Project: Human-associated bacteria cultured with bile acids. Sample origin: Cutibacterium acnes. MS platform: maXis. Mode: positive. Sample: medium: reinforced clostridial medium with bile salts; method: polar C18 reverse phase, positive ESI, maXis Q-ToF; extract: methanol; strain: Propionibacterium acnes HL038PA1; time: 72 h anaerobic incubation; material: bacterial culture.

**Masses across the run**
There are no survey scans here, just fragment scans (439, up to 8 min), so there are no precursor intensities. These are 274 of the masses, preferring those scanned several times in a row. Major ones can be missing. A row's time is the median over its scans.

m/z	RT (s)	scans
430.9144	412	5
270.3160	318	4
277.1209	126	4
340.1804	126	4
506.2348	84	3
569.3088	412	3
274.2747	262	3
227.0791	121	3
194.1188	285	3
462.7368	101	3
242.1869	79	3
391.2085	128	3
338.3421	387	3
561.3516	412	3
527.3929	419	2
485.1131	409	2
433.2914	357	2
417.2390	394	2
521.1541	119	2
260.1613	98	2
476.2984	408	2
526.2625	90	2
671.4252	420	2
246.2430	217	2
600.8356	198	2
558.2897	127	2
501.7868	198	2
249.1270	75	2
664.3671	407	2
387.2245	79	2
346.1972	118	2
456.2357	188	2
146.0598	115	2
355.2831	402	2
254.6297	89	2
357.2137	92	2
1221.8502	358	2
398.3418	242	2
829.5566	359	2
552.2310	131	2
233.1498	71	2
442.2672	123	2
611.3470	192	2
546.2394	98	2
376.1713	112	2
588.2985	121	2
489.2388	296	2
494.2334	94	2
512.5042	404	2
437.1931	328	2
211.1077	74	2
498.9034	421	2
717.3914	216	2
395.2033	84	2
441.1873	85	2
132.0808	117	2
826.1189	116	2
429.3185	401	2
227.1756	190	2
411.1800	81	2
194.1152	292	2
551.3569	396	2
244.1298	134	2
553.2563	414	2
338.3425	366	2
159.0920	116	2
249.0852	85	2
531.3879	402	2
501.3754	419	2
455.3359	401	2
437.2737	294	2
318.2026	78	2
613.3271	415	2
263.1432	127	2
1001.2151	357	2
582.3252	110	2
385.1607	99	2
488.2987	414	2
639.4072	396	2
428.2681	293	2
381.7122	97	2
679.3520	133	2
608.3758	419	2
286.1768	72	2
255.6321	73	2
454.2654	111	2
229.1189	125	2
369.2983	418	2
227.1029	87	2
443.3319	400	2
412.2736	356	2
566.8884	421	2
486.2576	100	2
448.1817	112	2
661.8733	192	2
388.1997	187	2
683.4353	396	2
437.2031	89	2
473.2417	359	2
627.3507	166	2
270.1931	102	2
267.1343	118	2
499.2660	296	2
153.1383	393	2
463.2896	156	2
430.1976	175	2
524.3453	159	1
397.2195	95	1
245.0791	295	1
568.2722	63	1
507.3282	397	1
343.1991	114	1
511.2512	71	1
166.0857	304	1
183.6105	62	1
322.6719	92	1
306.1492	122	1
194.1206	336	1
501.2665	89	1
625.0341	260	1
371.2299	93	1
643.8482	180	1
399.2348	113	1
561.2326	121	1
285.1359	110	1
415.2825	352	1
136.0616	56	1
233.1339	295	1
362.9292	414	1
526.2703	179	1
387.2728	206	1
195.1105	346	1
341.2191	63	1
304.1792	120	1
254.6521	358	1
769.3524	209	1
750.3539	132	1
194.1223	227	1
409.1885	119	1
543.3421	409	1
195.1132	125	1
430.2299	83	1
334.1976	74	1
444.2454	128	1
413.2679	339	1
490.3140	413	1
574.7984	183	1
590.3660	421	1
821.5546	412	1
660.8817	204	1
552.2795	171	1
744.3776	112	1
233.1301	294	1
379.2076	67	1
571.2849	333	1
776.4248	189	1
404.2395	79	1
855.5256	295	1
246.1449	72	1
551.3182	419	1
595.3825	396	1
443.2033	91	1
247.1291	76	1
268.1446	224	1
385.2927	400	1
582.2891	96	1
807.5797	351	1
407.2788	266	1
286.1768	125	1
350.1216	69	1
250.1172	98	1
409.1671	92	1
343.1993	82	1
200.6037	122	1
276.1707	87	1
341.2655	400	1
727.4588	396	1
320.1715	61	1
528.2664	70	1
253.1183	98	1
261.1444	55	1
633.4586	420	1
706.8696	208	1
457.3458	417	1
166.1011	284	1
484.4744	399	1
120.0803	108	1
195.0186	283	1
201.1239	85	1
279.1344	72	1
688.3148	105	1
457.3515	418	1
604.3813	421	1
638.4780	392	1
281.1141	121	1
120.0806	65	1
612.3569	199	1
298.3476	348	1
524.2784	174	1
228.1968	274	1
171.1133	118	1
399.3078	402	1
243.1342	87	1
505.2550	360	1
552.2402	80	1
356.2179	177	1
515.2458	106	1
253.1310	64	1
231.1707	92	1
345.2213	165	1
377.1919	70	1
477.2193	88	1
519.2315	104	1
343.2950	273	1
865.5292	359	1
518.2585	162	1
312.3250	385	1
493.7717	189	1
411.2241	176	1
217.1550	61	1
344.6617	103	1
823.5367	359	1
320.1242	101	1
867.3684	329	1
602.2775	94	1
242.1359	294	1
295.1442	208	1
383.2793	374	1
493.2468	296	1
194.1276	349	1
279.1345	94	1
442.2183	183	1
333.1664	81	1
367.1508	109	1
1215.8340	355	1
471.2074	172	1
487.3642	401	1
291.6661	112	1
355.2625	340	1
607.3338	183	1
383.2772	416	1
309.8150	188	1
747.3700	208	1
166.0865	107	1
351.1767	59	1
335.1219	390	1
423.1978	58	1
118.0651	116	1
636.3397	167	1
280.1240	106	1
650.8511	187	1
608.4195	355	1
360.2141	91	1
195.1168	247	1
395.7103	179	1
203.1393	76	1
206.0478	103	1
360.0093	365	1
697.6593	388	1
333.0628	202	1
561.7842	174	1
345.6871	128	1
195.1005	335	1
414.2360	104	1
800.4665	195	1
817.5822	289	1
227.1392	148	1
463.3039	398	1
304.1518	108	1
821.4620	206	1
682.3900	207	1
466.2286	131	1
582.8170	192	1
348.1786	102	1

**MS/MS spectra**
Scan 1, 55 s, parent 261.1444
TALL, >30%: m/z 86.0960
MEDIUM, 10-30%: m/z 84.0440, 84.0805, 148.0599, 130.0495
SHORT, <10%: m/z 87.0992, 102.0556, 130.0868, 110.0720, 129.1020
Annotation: [M+H]+ of C11H20N2O5. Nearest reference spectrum Leu-Glu, NC(CC(C)C)C(=O)NC(CCC(=O)O)C(=O)O; the fit is partial, so an isomer is as likely.
Peak assignments:
m/z 84.0440 C4H6NO+
m/z 84.0805 C5H10N+
m/z 86.0960 C5H12N+
m/z 102.0556 C4H8NO2+
m/z 129.1020 C6H13N2O+
m/z 130.0495 C5H8NO3+
m/z 130.0868 C6H12NO2+
m/z 148.0599 C5H10NO4+

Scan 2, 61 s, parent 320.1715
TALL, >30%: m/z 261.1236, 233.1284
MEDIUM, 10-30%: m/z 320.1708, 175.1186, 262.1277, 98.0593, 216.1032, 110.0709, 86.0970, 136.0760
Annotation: [M+H]+ of C15H21N5O3; a weak lead is N=C(N)NCCCC1NC(=O)C(Cc2ccc(O)cc2)NC1=O or something close to it.
Peak assignments:
m/z 86.0970 C5H12N+
m/z 98.0593 C5H8NO+
m/z 110.0709 C5H8N3+
m/z 136.0760 C8H10NO+
m/z 175.1186 C6H15N4O2+
m/z 216.1032 C13H14NO2+
m/z 233.1284 C13H17N2O2+ (C2H5N3O lost)
m/z 261.1236 C14H17N2O3+ (CH5N3 lost)
m/z 320.1708 precursor

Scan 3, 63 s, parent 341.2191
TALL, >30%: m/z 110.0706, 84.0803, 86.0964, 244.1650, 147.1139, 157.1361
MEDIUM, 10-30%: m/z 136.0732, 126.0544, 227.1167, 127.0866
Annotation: [M+H]+ of C16H28N4O4; a weak lead is prolylprolyllysine, NCCCCC(NC(=O)C1CCCN1C(=O)C1CCCN1)C(=O)O or something close to it. This scan alone may not settle the call.
Chance of each structure for C16H28N4O4 [M+H]+:
prolylprolyllysine, NCCCCC(NC(=O)C1CCCN1C(=O)C1CCCN1)C(=O)O (32%)
not listed (68%)
Peak assignments:
m/z 84.0803 C5H10N+
m/z 86.0964 C5H12N+
m/z 110.0706 C5H8N3+
m/z 126.0544 C6H8NO2+
m/z 127.0866 C6H11N2O+
m/z 227.1167 C14H15N2O+
m/z 244.1650 C11H22N3O3+ (C5H7NO lost)

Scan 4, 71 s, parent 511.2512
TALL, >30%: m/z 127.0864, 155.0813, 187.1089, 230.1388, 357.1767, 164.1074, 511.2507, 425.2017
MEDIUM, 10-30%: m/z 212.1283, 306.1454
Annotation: [M+H]+ of C22H34N6O8; a weak lead is CC(NC(=O)C1CCCN1C(=O)CNC(=O)C1CC(O)CN1C(=O)C1CCCN1C(=O)CN)C(=O)O or something close to it.
Peak assignments:
m/z 127.0864 C6H11N2O+
m/z 155.0813 C7H11N2O2+
m/z 164.1074 C10H14NO+
m/z 212.1283 C11H18NO3+
m/z 306.1454 C15H20N3O4+
m/z 357.1767 C15H25N4O6+
m/z 425.2017 C19H29N4O7+ (C3H6N2O lost)
m/z 511.2507 precursor

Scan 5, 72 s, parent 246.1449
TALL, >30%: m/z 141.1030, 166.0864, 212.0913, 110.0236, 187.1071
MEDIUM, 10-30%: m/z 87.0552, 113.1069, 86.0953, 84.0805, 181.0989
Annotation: [M+H]+ of C10H19N3O4; a weak lead is Asn-Leu, CC(C)CC(NC(=O)C(N)CC(N)=O)C(=O)O or something close to it.
Chance of each structure for C10H19N3O4 [M+H]+:
Asn-Leu, CC(C)CC(NC(=O)C(N)CC(N)=O)C(=O)O (40%)
Asparaginyl-Isoleucine, CCC(C)C(NC(=O)C(N)CC(N)=O)C(=O)O (5%)
not listed (55%)
Peak assignments:
m/z 84.0805 C5H10N+
m/z 87.0552 C3H7N2O+
m/z 110.0236 C5H4NO2+
m/z 113.1069 C6H13N2+
m/z 141.1030 C7H13N2O+
m/z 166.0864 C9H12NO2+
m/z 187.1071 C8H15N2O3+ (C2H5NO lost)

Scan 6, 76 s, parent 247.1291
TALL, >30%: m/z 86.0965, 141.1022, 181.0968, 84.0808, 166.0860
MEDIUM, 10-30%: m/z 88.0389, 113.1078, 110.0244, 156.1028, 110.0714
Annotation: [M+H]+ of C10H18N2O5; a weak lead is aspartylleucine, CC(C)CC(NC(=O)C(N)CC(=O)O)C(=O)O or something close to it. Likely class: Carboxylic acids and derivatives.
Peak assignments:
m/z 84.0808 C5H10N+
m/z 86.0965 C5H12N+
m/z 88.0389 C3H6NO2+
m/z 110.0244 C5H4NO2+
m/z 113.1078 C6H13N2+
m/z 141.1022 C7H13N2O+
m/z 156.1028 C8H14NO2+ (C2H5NO3 lost)
m/z 166.0860 C9H12NO2+
m/z 181.0968 C9H13N2O2+

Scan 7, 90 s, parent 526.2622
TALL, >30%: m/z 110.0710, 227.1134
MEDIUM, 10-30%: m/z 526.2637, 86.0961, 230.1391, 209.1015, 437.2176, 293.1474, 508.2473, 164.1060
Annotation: [M+H]+ of C22H35N7O8; a weak lead is CC(C)CC(NC(=O)CNC(=O)C(N)CCC(=O)O)C(=O)NC(Cc1cnc[nH]1)C(=O)NC(C)C(=O)O or something close to it.
Chance of each structure for C22H35N7O8 [M+H]+:
CC(C)CC(NC(=O)CNC(=O)C(N)CCC(=O)O)C(=O)NC(Cc1cnc[nH]1)C(=O)NC(C)C(=O)O (13%)
not listed (87%)
Peak assignments:
m/z 86.0961 C5H12N+
m/z 110.0710 C5H8N3+
m/z 209.1015 C8H17O6+
m/z 526.2637 precursor

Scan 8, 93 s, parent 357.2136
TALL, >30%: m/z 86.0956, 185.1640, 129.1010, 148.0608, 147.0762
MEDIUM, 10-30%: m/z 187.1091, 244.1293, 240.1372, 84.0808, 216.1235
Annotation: [M+H]+ of C16H28N4O5; a weak lead is Ile-Pro-Gln, CCC(C)C(N)C(=O)N1CCCC1C(=O)NC(CCC(N)=O)C(=O)O or something close to it. This scan alone may not settle the call.
Chance of each structure for C16H28N4O5 [M+H]+:
Ile-Pro-Gln, CCC(C)C(N)C(=O)N1CCCC1C(=O)NC(CCC(N)=O)C(=O)O (35%)
Leu-Pro-Gln, CC(C)CC(N)C(=O)N1CCCC1C(=O)NC(CCC(N)=O)C(=O)O (18%)
not listed (47%)
Peak assignments:
m/z 84.0808 C5H10N+
m/z 86.0956 C5H12N+
m/z 147.0762 C5H11N2O3+
m/z 148.0608 C5H10NO4+
m/z 185.1640 C10H21N2O+
m/z 216.1235 C10H18NO4+
m/z 240.1372 C14H16N4+•
m/z 244.1293 C10H18N3O4+

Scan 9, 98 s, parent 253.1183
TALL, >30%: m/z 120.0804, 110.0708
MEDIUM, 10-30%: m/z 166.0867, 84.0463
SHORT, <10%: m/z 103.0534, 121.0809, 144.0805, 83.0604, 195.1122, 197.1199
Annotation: [M+H]+ of C12H16N2O4; a weak lead is Ser-phe, NC(CO)C(=O)NC(Cc1ccccc1)C(=O)O or something close to it. Likely class: Carboxylic acids and derivatives.
Chance of each structure for C12H16N2O4 [M+H]+:
Ser-phe, NC(CO)C(=O)NC(Cc1ccccc1)C(=O)O (14%)
H-Phe-Ser-OH, NC(Cc1ccccc1)C(=O)NC(CO)C(=O)O (13%)
not listed (73%)
Peak assignments:
m/z 83.0604 C4H7N2+
m/z 103.0534 C8H7+
m/z 120.0804 C8H10N+
m/z 144.0805 C10H10N+
m/z 166.0867 C9H12NO2+ (C3H5NO2 lost)
m/z 195.1122 C10H15N2O2+ (C2H2O2 lost)

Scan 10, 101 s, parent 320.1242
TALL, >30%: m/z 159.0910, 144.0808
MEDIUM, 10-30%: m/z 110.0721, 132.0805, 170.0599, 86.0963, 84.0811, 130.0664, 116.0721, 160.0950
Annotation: [M+H]+ of C15H17N3O5; probably Tryptophyl-Aspartate, NC(Cc1c[nH]c2ccccc12)C(=O)NC(CC(=O)O)C(=O)O or a near isomer.
Peak assignments:
m/z 84.0811 C5H10N+
m/z 86.0963 C5H12N+
m/z 110.0721 C5H8N3+
m/z 132.0805 C9H10N+
m/z 144.0808 C10H10N+
m/z 159.0910 C10H11N2+
m/z 170.0599 C11H8NO+

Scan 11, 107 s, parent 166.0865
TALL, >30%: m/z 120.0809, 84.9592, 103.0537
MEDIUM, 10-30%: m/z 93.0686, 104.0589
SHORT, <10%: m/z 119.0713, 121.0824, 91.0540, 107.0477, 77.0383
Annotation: Likely Phenylalanine, NC(Cc1ccccc1)C(=O)O (C9H11NO2, [M+H]+).
Chance of each structure for C9H11NO2 [M+H]+:
Phenylalanine, NC(Cc1ccccc1)C(=O)O (88%)
not listed (12%)
Peak assignments:
m/z 77.0383 C6H5+ phenyl
m/z 91.0540 C7H7+ benzyl/tropylium
m/z 103.0537 C8H7+ (CH5NO2 lost)
m/z 120.0809 C8H10N+ phenylalanine immonium

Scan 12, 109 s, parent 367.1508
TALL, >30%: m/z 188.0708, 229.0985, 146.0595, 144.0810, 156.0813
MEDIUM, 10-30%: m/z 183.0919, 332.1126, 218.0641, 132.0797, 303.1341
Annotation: [M+H]+ of C17H22N2O7; best candidate, uncertain: 1-beta-D-Glucopyranosyl-L-tryptophan, NC(Cc1cn(C2OC(CO)C(O)C(O)C2O)c2ccccc12)C(=O)O. Likely class: Nucleoside and nucleotide analogues.
Chance of each structure for C17H22N2O7 [M+H]+:
1-beta-D-Glucopyranosyl-L-tryptophan, NC(Cc1cn(C2OC(CO)C(O)C(O)C2O)c2ccccc12)C(=O)O (69%)
Tryptophan 2-C-mannoside, NC(Cc1c(C2OC(CO)C(O)C(O)C2O)[nH]c2ccccc12)C(=O)O (9%)
not listed (22%)
Peak assignments:
m/z 144.0810 C10H10N+
m/z 146.0595 C9H8NO+
m/z 156.0813 C11H10N+
m/z 183.0919 C12H11N2+
m/z 188.0708 C11H10NO2+
m/z 303.1341 C16H19N2O4+ (CH2O2 + H2O lost)
m/z 332.1126 C17H18NO6+ (H2O + NH3 lost)

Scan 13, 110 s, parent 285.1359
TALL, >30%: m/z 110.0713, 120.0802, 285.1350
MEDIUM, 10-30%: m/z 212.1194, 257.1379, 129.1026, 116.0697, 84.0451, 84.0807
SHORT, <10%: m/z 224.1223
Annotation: [M+H]+ of C15H16N4O2; a weak lead is CYCLO(-HIS-PHE), O=C1NC(Cc2cnc[nH]2)C(=O)NC1Cc1ccccc1 or something close to it. Likely class: Carboxylic acids and derivatives.
Peak assignments:
m/z 84.0451 C4H6NO+
m/z 84.0807 C5H10N+
m/z 110.0713 C5H8N3+
m/z 116.0697 C5H10NO2+
m/z 120.0802 C8H10N+

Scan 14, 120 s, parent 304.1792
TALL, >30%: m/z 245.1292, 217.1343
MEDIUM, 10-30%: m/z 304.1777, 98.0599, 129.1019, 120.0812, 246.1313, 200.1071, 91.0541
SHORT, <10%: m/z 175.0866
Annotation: [M+H]+ of C15H21N5O2; probably N=C(N)NCCCC1NC(=O)C(Cc2ccccc2)NC1=O or a near isomer.
Peak assignments:
m/z 91.0541 C7H7+
m/z 98.0599 C5H8NO+
m/z 120.0812 C8H10N+
m/z 129.1019 C6H13N2O+
m/z 175.0866 C10H11N2O+
m/z 200.1071 C13H14NO+
m/z 217.1343 C13H17N2O+ (C2H5N3O lost)
m/z 245.1292 C14H17N2O2+ (CH5N3 lost)
m/z 304.1777 precursor

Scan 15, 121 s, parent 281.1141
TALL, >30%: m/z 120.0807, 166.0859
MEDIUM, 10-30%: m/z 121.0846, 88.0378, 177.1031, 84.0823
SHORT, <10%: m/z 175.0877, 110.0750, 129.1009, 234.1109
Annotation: [M+H]+ of C13H16N2O5; a weak lead is Asp-Phe, NC(CC(=O)O)C(=O)NC(Cc1ccccc1)C(=O)O or something close to it.
Peak assignments:
m/z 120.0807 C8H10N+
m/z 166.0859 C9H12NO2+
m/z 177.1031 C10H13N2O+

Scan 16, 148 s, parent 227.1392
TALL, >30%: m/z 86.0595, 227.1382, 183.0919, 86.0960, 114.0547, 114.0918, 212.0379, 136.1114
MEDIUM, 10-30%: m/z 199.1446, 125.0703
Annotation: [M+H]+ of C11H18N2O3; probably cyclo(L-Leu-L-4-Hyp), CC(C)CC1NC(=O)C2CC(O)CN2C1=O or a near isomer. Likely class: Carboxylic acids and derivatives.
Chance of each structure for C11H18N2O3 [M+H]+:
cyclo(L-Leu-L-4-Hyp), CC(C)CC1NC(=O)C2CC(O)CN2C1=O (25%)
CC(C)CC1NC(=O)C2C(O)CCN2C1=O (13%)
CCC(C)C1NC(=O)C2CC(O)CN2C1=O (5%)
not listed (57%)
Peak assignments:
m/z 86.0595 C4H8NO+
m/z 86.0960 C5H12N+
m/z 114.0547 C5H8NO2+
m/z 114.0918 C6H12NO+
m/z 125.0703 C6H9N2O+
m/z 136.1114 C9H14N+ (C2H5NO3 lost)
m/z 199.1446 C10H19N2O2+ (CO lost)
m/z 227.1382 precursor

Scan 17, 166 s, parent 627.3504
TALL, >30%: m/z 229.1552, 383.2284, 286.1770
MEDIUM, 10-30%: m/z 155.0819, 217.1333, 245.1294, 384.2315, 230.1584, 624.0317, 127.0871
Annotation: [M+H]+ of C32H46N6O7; probably Isoleucine, L-prolyl-phenylalanyl-prolylglycyl-prolyl-, CCC(C)C(NC(=O)C1CCCN1C(=O)CNC(=O)C1CCCN1C(=O)C(Cc1ccccc1)NC(=O)C1CCCN1)C(=O)O or a near isomer. Likely class: Polypeptides.
Peak assignments:
m/z 127.0871 C6H11N2O+
m/z 155.0819 C7H11N2O2+
m/z 217.1333 C13H17N2O+
m/z 229.1552 C11H21N2O3+
m/z 245.1294 C14H17N2O2+
m/z 286.1770 C13H24N3O4+
m/z 383.2284 C18H31N4O5+

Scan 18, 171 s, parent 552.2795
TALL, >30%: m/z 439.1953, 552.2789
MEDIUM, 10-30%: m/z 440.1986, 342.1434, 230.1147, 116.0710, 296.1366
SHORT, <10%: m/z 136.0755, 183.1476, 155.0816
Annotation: [M+Na]+ of C27H39N5O6; a weak lead is CCC(C)C(NC(=O)C1CCCN1C(=O)C(Cc1ccccc1)NC(=O)C1CCCN1C(=O)CN)C(=O)O or something close to it.
Chance of each structure for C27H39N5O6 [M+Na]+:
CCC(C)C(NC(=O)C1CCCN1C(=O)C(Cc1ccccc1)NC(=O)C1CCCN1C(=O)CN)C(=O)O (11%)
CC(C)CC(NC(=O)C1CCCN1C(=O)C(Cc1ccccc1)NC(=O)C1CCCN1C(=O)CN)C(=O)O (5%)
not listed (84%)
Peak assignments:
m/z 116.0710 C5H10NO2+
m/z 136.0755 C8H10NO+
m/z 155.0816 C7H11N2O2+
m/z 552.2789 precursor

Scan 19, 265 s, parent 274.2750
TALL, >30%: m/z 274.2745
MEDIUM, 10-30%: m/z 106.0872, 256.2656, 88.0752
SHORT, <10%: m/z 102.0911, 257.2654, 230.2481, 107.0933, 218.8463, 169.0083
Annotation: [M+H]+ of C16H35NO2; a weak lead is Lauryldiethanolamine, CCCCCCCCCCCCN(CCO)CCO or something close to it. Likely class: Organonitrogen compounds.
Peak assignments:
m/z 88.0752 C4H10NO+
m/z 102.0911 C5H12NO+
m/z 106.0872 C4H12NO2+
m/z 230.2481 C14H32NO+ (C2H4O lost)
m/z 274.2745 precursor

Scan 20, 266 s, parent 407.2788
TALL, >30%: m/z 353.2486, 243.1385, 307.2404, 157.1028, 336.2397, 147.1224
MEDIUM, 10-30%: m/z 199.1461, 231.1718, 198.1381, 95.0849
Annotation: [M+H]+ of C24H38O5; a weak lead is 3-alpha-7-beta-12-keto, CC(CCC(=O)O)C1CCC2C3C(O)CC4CC(O)CCC4(C)C3CC(=O)C12C or something close to it. Much of the strong signal is not assigned to this ion.

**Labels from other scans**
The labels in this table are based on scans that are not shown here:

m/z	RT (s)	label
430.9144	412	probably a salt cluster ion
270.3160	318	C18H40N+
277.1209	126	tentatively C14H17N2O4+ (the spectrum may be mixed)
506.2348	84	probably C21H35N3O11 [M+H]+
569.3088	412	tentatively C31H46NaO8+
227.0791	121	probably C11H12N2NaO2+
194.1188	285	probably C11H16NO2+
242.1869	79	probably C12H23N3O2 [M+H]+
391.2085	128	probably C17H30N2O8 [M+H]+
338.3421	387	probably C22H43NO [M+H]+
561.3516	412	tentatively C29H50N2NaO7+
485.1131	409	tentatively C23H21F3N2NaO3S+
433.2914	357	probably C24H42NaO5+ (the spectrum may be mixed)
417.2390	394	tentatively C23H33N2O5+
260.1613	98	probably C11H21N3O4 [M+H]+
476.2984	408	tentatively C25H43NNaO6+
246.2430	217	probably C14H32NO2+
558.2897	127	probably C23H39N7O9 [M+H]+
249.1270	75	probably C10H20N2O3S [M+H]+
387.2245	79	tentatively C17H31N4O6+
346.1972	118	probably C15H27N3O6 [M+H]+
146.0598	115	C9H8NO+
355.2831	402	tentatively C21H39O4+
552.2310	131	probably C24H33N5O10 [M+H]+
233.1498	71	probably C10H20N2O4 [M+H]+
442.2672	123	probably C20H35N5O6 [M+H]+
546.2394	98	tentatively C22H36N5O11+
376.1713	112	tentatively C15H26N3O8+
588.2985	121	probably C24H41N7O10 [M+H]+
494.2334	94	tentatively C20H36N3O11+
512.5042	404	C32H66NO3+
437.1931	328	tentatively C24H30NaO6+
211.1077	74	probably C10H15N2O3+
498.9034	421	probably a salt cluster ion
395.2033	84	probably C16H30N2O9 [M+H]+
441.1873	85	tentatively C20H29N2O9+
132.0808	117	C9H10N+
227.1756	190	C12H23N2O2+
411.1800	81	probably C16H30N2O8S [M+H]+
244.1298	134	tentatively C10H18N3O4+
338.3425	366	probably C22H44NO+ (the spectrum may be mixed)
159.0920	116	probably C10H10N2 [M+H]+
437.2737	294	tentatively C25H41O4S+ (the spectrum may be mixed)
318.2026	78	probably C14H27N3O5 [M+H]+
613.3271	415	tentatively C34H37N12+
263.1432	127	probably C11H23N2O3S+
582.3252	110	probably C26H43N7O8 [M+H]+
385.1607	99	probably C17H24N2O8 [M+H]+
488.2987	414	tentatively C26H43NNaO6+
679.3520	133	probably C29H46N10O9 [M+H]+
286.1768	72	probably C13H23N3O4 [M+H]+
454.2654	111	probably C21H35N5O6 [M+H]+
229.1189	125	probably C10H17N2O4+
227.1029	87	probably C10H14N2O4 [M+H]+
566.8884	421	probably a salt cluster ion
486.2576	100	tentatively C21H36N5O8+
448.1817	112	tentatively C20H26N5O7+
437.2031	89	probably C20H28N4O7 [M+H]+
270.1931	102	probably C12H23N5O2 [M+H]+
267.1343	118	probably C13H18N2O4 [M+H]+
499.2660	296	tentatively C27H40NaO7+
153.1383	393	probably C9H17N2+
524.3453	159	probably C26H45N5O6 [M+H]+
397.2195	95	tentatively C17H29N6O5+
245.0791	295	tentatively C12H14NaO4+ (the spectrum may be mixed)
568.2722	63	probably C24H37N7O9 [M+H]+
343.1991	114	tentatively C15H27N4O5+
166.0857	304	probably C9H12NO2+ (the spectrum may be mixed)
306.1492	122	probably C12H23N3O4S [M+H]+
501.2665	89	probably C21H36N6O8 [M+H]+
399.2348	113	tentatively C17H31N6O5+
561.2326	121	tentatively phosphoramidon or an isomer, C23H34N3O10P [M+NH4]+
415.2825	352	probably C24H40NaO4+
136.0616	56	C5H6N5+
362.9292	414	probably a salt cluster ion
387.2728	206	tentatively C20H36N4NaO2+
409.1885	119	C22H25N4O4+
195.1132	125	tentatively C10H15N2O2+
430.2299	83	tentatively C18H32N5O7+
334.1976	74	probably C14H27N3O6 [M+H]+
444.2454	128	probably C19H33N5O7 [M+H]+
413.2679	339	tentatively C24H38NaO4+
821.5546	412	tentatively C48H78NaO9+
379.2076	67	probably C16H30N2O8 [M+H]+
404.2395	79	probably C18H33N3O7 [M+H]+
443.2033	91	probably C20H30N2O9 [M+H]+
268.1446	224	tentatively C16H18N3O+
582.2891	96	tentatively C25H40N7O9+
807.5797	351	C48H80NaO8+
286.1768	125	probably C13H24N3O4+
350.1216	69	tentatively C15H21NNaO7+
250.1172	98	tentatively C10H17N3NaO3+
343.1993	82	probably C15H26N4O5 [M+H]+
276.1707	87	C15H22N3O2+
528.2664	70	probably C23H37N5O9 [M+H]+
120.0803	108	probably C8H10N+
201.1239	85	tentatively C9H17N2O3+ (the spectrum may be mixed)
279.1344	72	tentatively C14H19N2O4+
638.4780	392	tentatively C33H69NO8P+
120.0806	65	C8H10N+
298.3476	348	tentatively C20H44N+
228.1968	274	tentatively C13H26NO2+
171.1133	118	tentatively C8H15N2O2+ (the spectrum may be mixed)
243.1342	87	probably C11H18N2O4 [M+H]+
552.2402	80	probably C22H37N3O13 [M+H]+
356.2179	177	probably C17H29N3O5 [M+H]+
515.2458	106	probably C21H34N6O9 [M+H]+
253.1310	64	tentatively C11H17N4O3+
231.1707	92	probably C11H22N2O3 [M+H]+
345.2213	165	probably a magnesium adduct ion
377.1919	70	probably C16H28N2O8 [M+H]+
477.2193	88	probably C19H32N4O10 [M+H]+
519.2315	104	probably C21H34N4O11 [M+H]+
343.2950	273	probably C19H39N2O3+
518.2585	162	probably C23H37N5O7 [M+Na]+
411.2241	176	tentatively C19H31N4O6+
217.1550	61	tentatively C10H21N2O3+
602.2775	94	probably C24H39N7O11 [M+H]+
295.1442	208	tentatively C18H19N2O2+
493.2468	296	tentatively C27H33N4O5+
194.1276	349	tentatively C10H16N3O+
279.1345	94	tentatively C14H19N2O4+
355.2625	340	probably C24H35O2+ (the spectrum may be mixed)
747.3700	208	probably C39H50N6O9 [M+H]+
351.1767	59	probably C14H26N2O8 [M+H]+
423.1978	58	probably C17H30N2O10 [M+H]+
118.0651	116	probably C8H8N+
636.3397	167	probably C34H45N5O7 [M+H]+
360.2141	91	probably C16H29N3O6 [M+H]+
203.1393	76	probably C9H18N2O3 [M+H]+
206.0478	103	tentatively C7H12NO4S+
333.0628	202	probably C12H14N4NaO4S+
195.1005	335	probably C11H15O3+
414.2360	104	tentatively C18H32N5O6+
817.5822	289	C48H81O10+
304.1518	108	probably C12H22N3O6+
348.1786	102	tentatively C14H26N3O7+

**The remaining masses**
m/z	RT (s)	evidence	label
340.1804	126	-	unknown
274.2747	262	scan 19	tentatively Lauryldiethanolamine or an isomer, C16H35NO2 [M+H]+, usually a lab contaminant
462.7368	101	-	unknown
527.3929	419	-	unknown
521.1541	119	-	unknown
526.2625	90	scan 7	tentatively CC(C)CC(NC(=O)CNC(=O)C(N)CCC(=O)O)C(=O)NC(Cc1cnc[nH]1)C(=O)NC(C)C(=O)O or an isomer, C22H35N7O8 [M+H]+
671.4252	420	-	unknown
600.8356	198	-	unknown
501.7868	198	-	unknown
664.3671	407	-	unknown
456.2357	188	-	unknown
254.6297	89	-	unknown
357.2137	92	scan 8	tentatively Ile-Pro-Gln or an isomer, C16H28N4O5 [M+H]+
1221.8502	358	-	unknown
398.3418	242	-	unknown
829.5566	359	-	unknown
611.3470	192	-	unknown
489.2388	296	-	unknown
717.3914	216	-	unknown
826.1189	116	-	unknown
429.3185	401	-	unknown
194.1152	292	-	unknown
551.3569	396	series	probably a PEG-type polymer or detergent, one of a series 44.026 Da apart in neutral mass
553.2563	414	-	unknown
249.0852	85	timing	probably [M+Na]+ of the molecule that gives 227.1029 (C10H14N2O4)
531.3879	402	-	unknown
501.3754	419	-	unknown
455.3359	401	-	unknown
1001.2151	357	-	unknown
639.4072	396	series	probably a PEG-type polymer or detergent, one of a series 44.026 Da apart in neutral mass
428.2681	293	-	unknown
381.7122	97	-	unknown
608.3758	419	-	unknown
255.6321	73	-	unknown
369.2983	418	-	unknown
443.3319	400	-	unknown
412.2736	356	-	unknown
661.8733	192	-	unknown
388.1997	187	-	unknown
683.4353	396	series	probably a PEG-type polymer or detergent, one of a series 44.026 Da apart in neutral mass
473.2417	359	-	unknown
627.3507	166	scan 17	likely Isoleucine, L-prolyl-phenylalanyl-prolylglycyl-prolyl- or an isomer, C32H46N6O7 [M+H]+
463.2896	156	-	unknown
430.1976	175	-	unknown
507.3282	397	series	probably a PEG-type polymer or detergent, one of a series 44.026 Da apart in neutral mass
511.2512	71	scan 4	tentatively CC(NC(=O)C1CCCN1C(=O)CNC(=O)C1CC(O)CN1C(=O)C1CCCN1C(=O)CN)C(=O)O or an isomer, C22H34N6O8 [M+H]+
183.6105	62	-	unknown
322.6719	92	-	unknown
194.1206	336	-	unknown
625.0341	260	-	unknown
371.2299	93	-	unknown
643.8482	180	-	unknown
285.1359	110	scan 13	tentatively CYCLO(-HIS-PHE) or an isomer, C15H16N4O2 [M+H]+
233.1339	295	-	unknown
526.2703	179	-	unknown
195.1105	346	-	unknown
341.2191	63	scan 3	tentatively prolylprolyllysine or an isomer, C16H28N4O4 [M+H]+
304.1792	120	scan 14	likely N=C(N)NCCCC1NC(=O)C(Cc2ccccc2)NC1=O or an isomer, C15H21N5O2 [M+H]+
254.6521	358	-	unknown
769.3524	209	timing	probably [M+Na]+ of the molecule that gives 747.3700 (C39H50N6O9)
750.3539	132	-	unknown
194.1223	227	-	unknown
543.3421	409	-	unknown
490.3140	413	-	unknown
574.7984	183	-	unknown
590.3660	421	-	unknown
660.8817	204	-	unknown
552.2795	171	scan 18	tentatively CCC(C)C(NC(=O)C1CCCN1C(=O)C(Cc1ccccc1)NC(=O)C1CCCN1C(=O)CN)C(=O)O or an isomer, C27H39N5O6 [M+Na]+
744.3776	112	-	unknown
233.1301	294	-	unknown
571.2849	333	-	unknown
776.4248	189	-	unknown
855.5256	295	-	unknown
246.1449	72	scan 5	tentatively Asn-Leu or an isomer, C10H19N3O4 [M+H]+
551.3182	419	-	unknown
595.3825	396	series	probably a PEG-type polymer or detergent, one of a series 44.026 Da apart in neutral mass
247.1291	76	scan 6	tentatively aspartylleucine or an isomer, C10H18N2O5 [M+H]+
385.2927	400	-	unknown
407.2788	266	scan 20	tentatively 3-alpha-7-beta-12-keto or an isomer, C24H38O5 [M+H]+ (the spectrum may be mixed)
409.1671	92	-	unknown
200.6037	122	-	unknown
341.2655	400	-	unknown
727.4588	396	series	probably a PEG-type polymer or detergent, one of a series 44.026 Da apart in neutral mass
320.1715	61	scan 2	tentatively N=C(N)NCCCC1NC(=O)C(Cc2ccc(O)cc2)NC1=O or an isomer, C15H21N5O3 [M+H]+
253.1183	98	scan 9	tentatively Ser-phe or an isomer, C12H16N2O4 [M+H]+
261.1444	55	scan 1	tentatively Leu-Glu or an isomer, C11H20N2O5 [M+H]+
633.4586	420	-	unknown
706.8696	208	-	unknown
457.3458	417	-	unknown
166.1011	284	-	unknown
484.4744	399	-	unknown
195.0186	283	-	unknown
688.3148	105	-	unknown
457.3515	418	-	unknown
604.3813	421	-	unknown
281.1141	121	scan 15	tentatively Asp-Phe or an isomer, C13H16N2O5 [M+H]+
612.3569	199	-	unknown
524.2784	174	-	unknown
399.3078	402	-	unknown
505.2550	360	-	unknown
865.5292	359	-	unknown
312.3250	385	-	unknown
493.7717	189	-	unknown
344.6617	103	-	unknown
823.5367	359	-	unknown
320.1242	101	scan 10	likely Tryptophyl-Aspartate or an isomer, C15H17N3O5 [M+H]+
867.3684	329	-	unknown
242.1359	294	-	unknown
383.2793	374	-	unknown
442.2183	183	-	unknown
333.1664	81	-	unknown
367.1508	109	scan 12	tentatively 1-beta-D-Glucopyranosyl-L-tryptophan, C17H22N2O7 [M+H]+
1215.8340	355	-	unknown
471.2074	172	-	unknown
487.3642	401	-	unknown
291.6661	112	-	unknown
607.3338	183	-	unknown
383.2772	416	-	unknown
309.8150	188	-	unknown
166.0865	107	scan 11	likely Phenylalanine, C9H11NO2 [M+H]+
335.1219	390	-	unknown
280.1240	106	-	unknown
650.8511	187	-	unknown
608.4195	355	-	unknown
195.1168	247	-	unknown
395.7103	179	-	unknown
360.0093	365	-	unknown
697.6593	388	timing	probably [2M+Na]+ of the molecule that gives 338.3421 (C22H43NO)
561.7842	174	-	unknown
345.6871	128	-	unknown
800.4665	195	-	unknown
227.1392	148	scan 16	likely cyclo(L-Leu-L-4-Hyp) or an isomer, C11H18N2O3 [M+H]+
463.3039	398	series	probably a PEG-type polymer or detergent, one of a series 44.026 Da apart in neutral mass
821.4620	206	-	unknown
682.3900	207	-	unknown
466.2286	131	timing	probably [M+Na]+ of the molecule that gives 444.2454 (C19H33N5O7)
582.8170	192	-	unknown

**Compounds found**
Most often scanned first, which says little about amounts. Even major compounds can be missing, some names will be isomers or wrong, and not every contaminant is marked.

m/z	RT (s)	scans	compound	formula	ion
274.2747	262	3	tentatively Lauryldiethanolamine or an isomer, usually a lab contaminant	C16H35NO2	[M+H]+
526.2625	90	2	tentatively CC(C)CC(NC(=O)CNC(=O)C(N)CCC(=O)O)C(=O)NC(Cc1cnc[nH]1)C(=O)NC(C)C(=O)O or an isomer	C22H35N7O8	[M+H]+
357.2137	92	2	tentatively Ile-Pro-Gln or an isomer	C16H28N4O5	[M+H]+
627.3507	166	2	likely Isoleucine, L-prolyl-phenylalanyl-prolylglycyl-prolyl- or an isomer	C32H46N6O7	[M+H]+
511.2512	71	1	tentatively CC(NC(=O)C1CCCN1C(=O)CNC(=O)C1CC(O)CN1C(=O)C1CCCN1C(=O)CN)C(=O)O or an isomer	C22H34N6O8	[M+H]+
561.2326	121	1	tentatively phosphoramidon or an isomer	C23H34N3O10P	[M+NH4]+
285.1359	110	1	tentatively CYCLO(-HIS-PHE) or an isomer	C15H16N4O2	[M+H]+
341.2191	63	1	tentatively prolylprolyllysine or an isomer	C16H28N4O4	[M+H]+
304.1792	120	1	likely N=C(N)NCCCC1NC(=O)C(Cc2ccccc2)NC1=O or an isomer	C15H21N5O2	[M+H]+
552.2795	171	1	tentatively CCC(C)C(NC(=O)C1CCCN1C(=O)C(Cc1ccccc1)NC(=O)C1CCCN1C(=O)CN)C(=O)O or an isomer	C27H39N5O6	[M+Na]+
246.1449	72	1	tentatively Asn-Leu or an isomer	C10H19N3O4	[M+H]+
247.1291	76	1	tentatively aspartylleucine or an isomer	C10H18N2O5	[M+H]+
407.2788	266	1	tentatively 3-alpha-7-beta-12-keto or an isomer (the spectrum may be mixed)	C24H38O5	[M+H]+
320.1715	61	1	tentatively N=C(N)NCCCC1NC(=O)C(Cc2ccc(O)cc2)NC1=O or an isomer	C15H21N5O3	[M+H]+
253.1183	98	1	tentatively Ser-phe or an isomer	C12H16N2O4	[M+H]+
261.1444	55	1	tentatively Leu-Glu or an isomer	C11H20N2O5	[M+H]+
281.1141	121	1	tentatively Asp-Phe or an isomer	C13H16N2O5	[M+H]+
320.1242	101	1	likely Tryptophyl-Aspartate or an isomer	C15H17N3O5	[M+H]+
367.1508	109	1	tentatively 1-beta-D-Glucopyranosyl-L-tryptophan	C17H22N2O7	[M+H]+
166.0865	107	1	likely Phenylalanine	C9H11NO2	[M+H]+
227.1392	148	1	likely cyclo(L-Leu-L-4-Hyp) or an isomer	C11H18N2O3	[M+H]+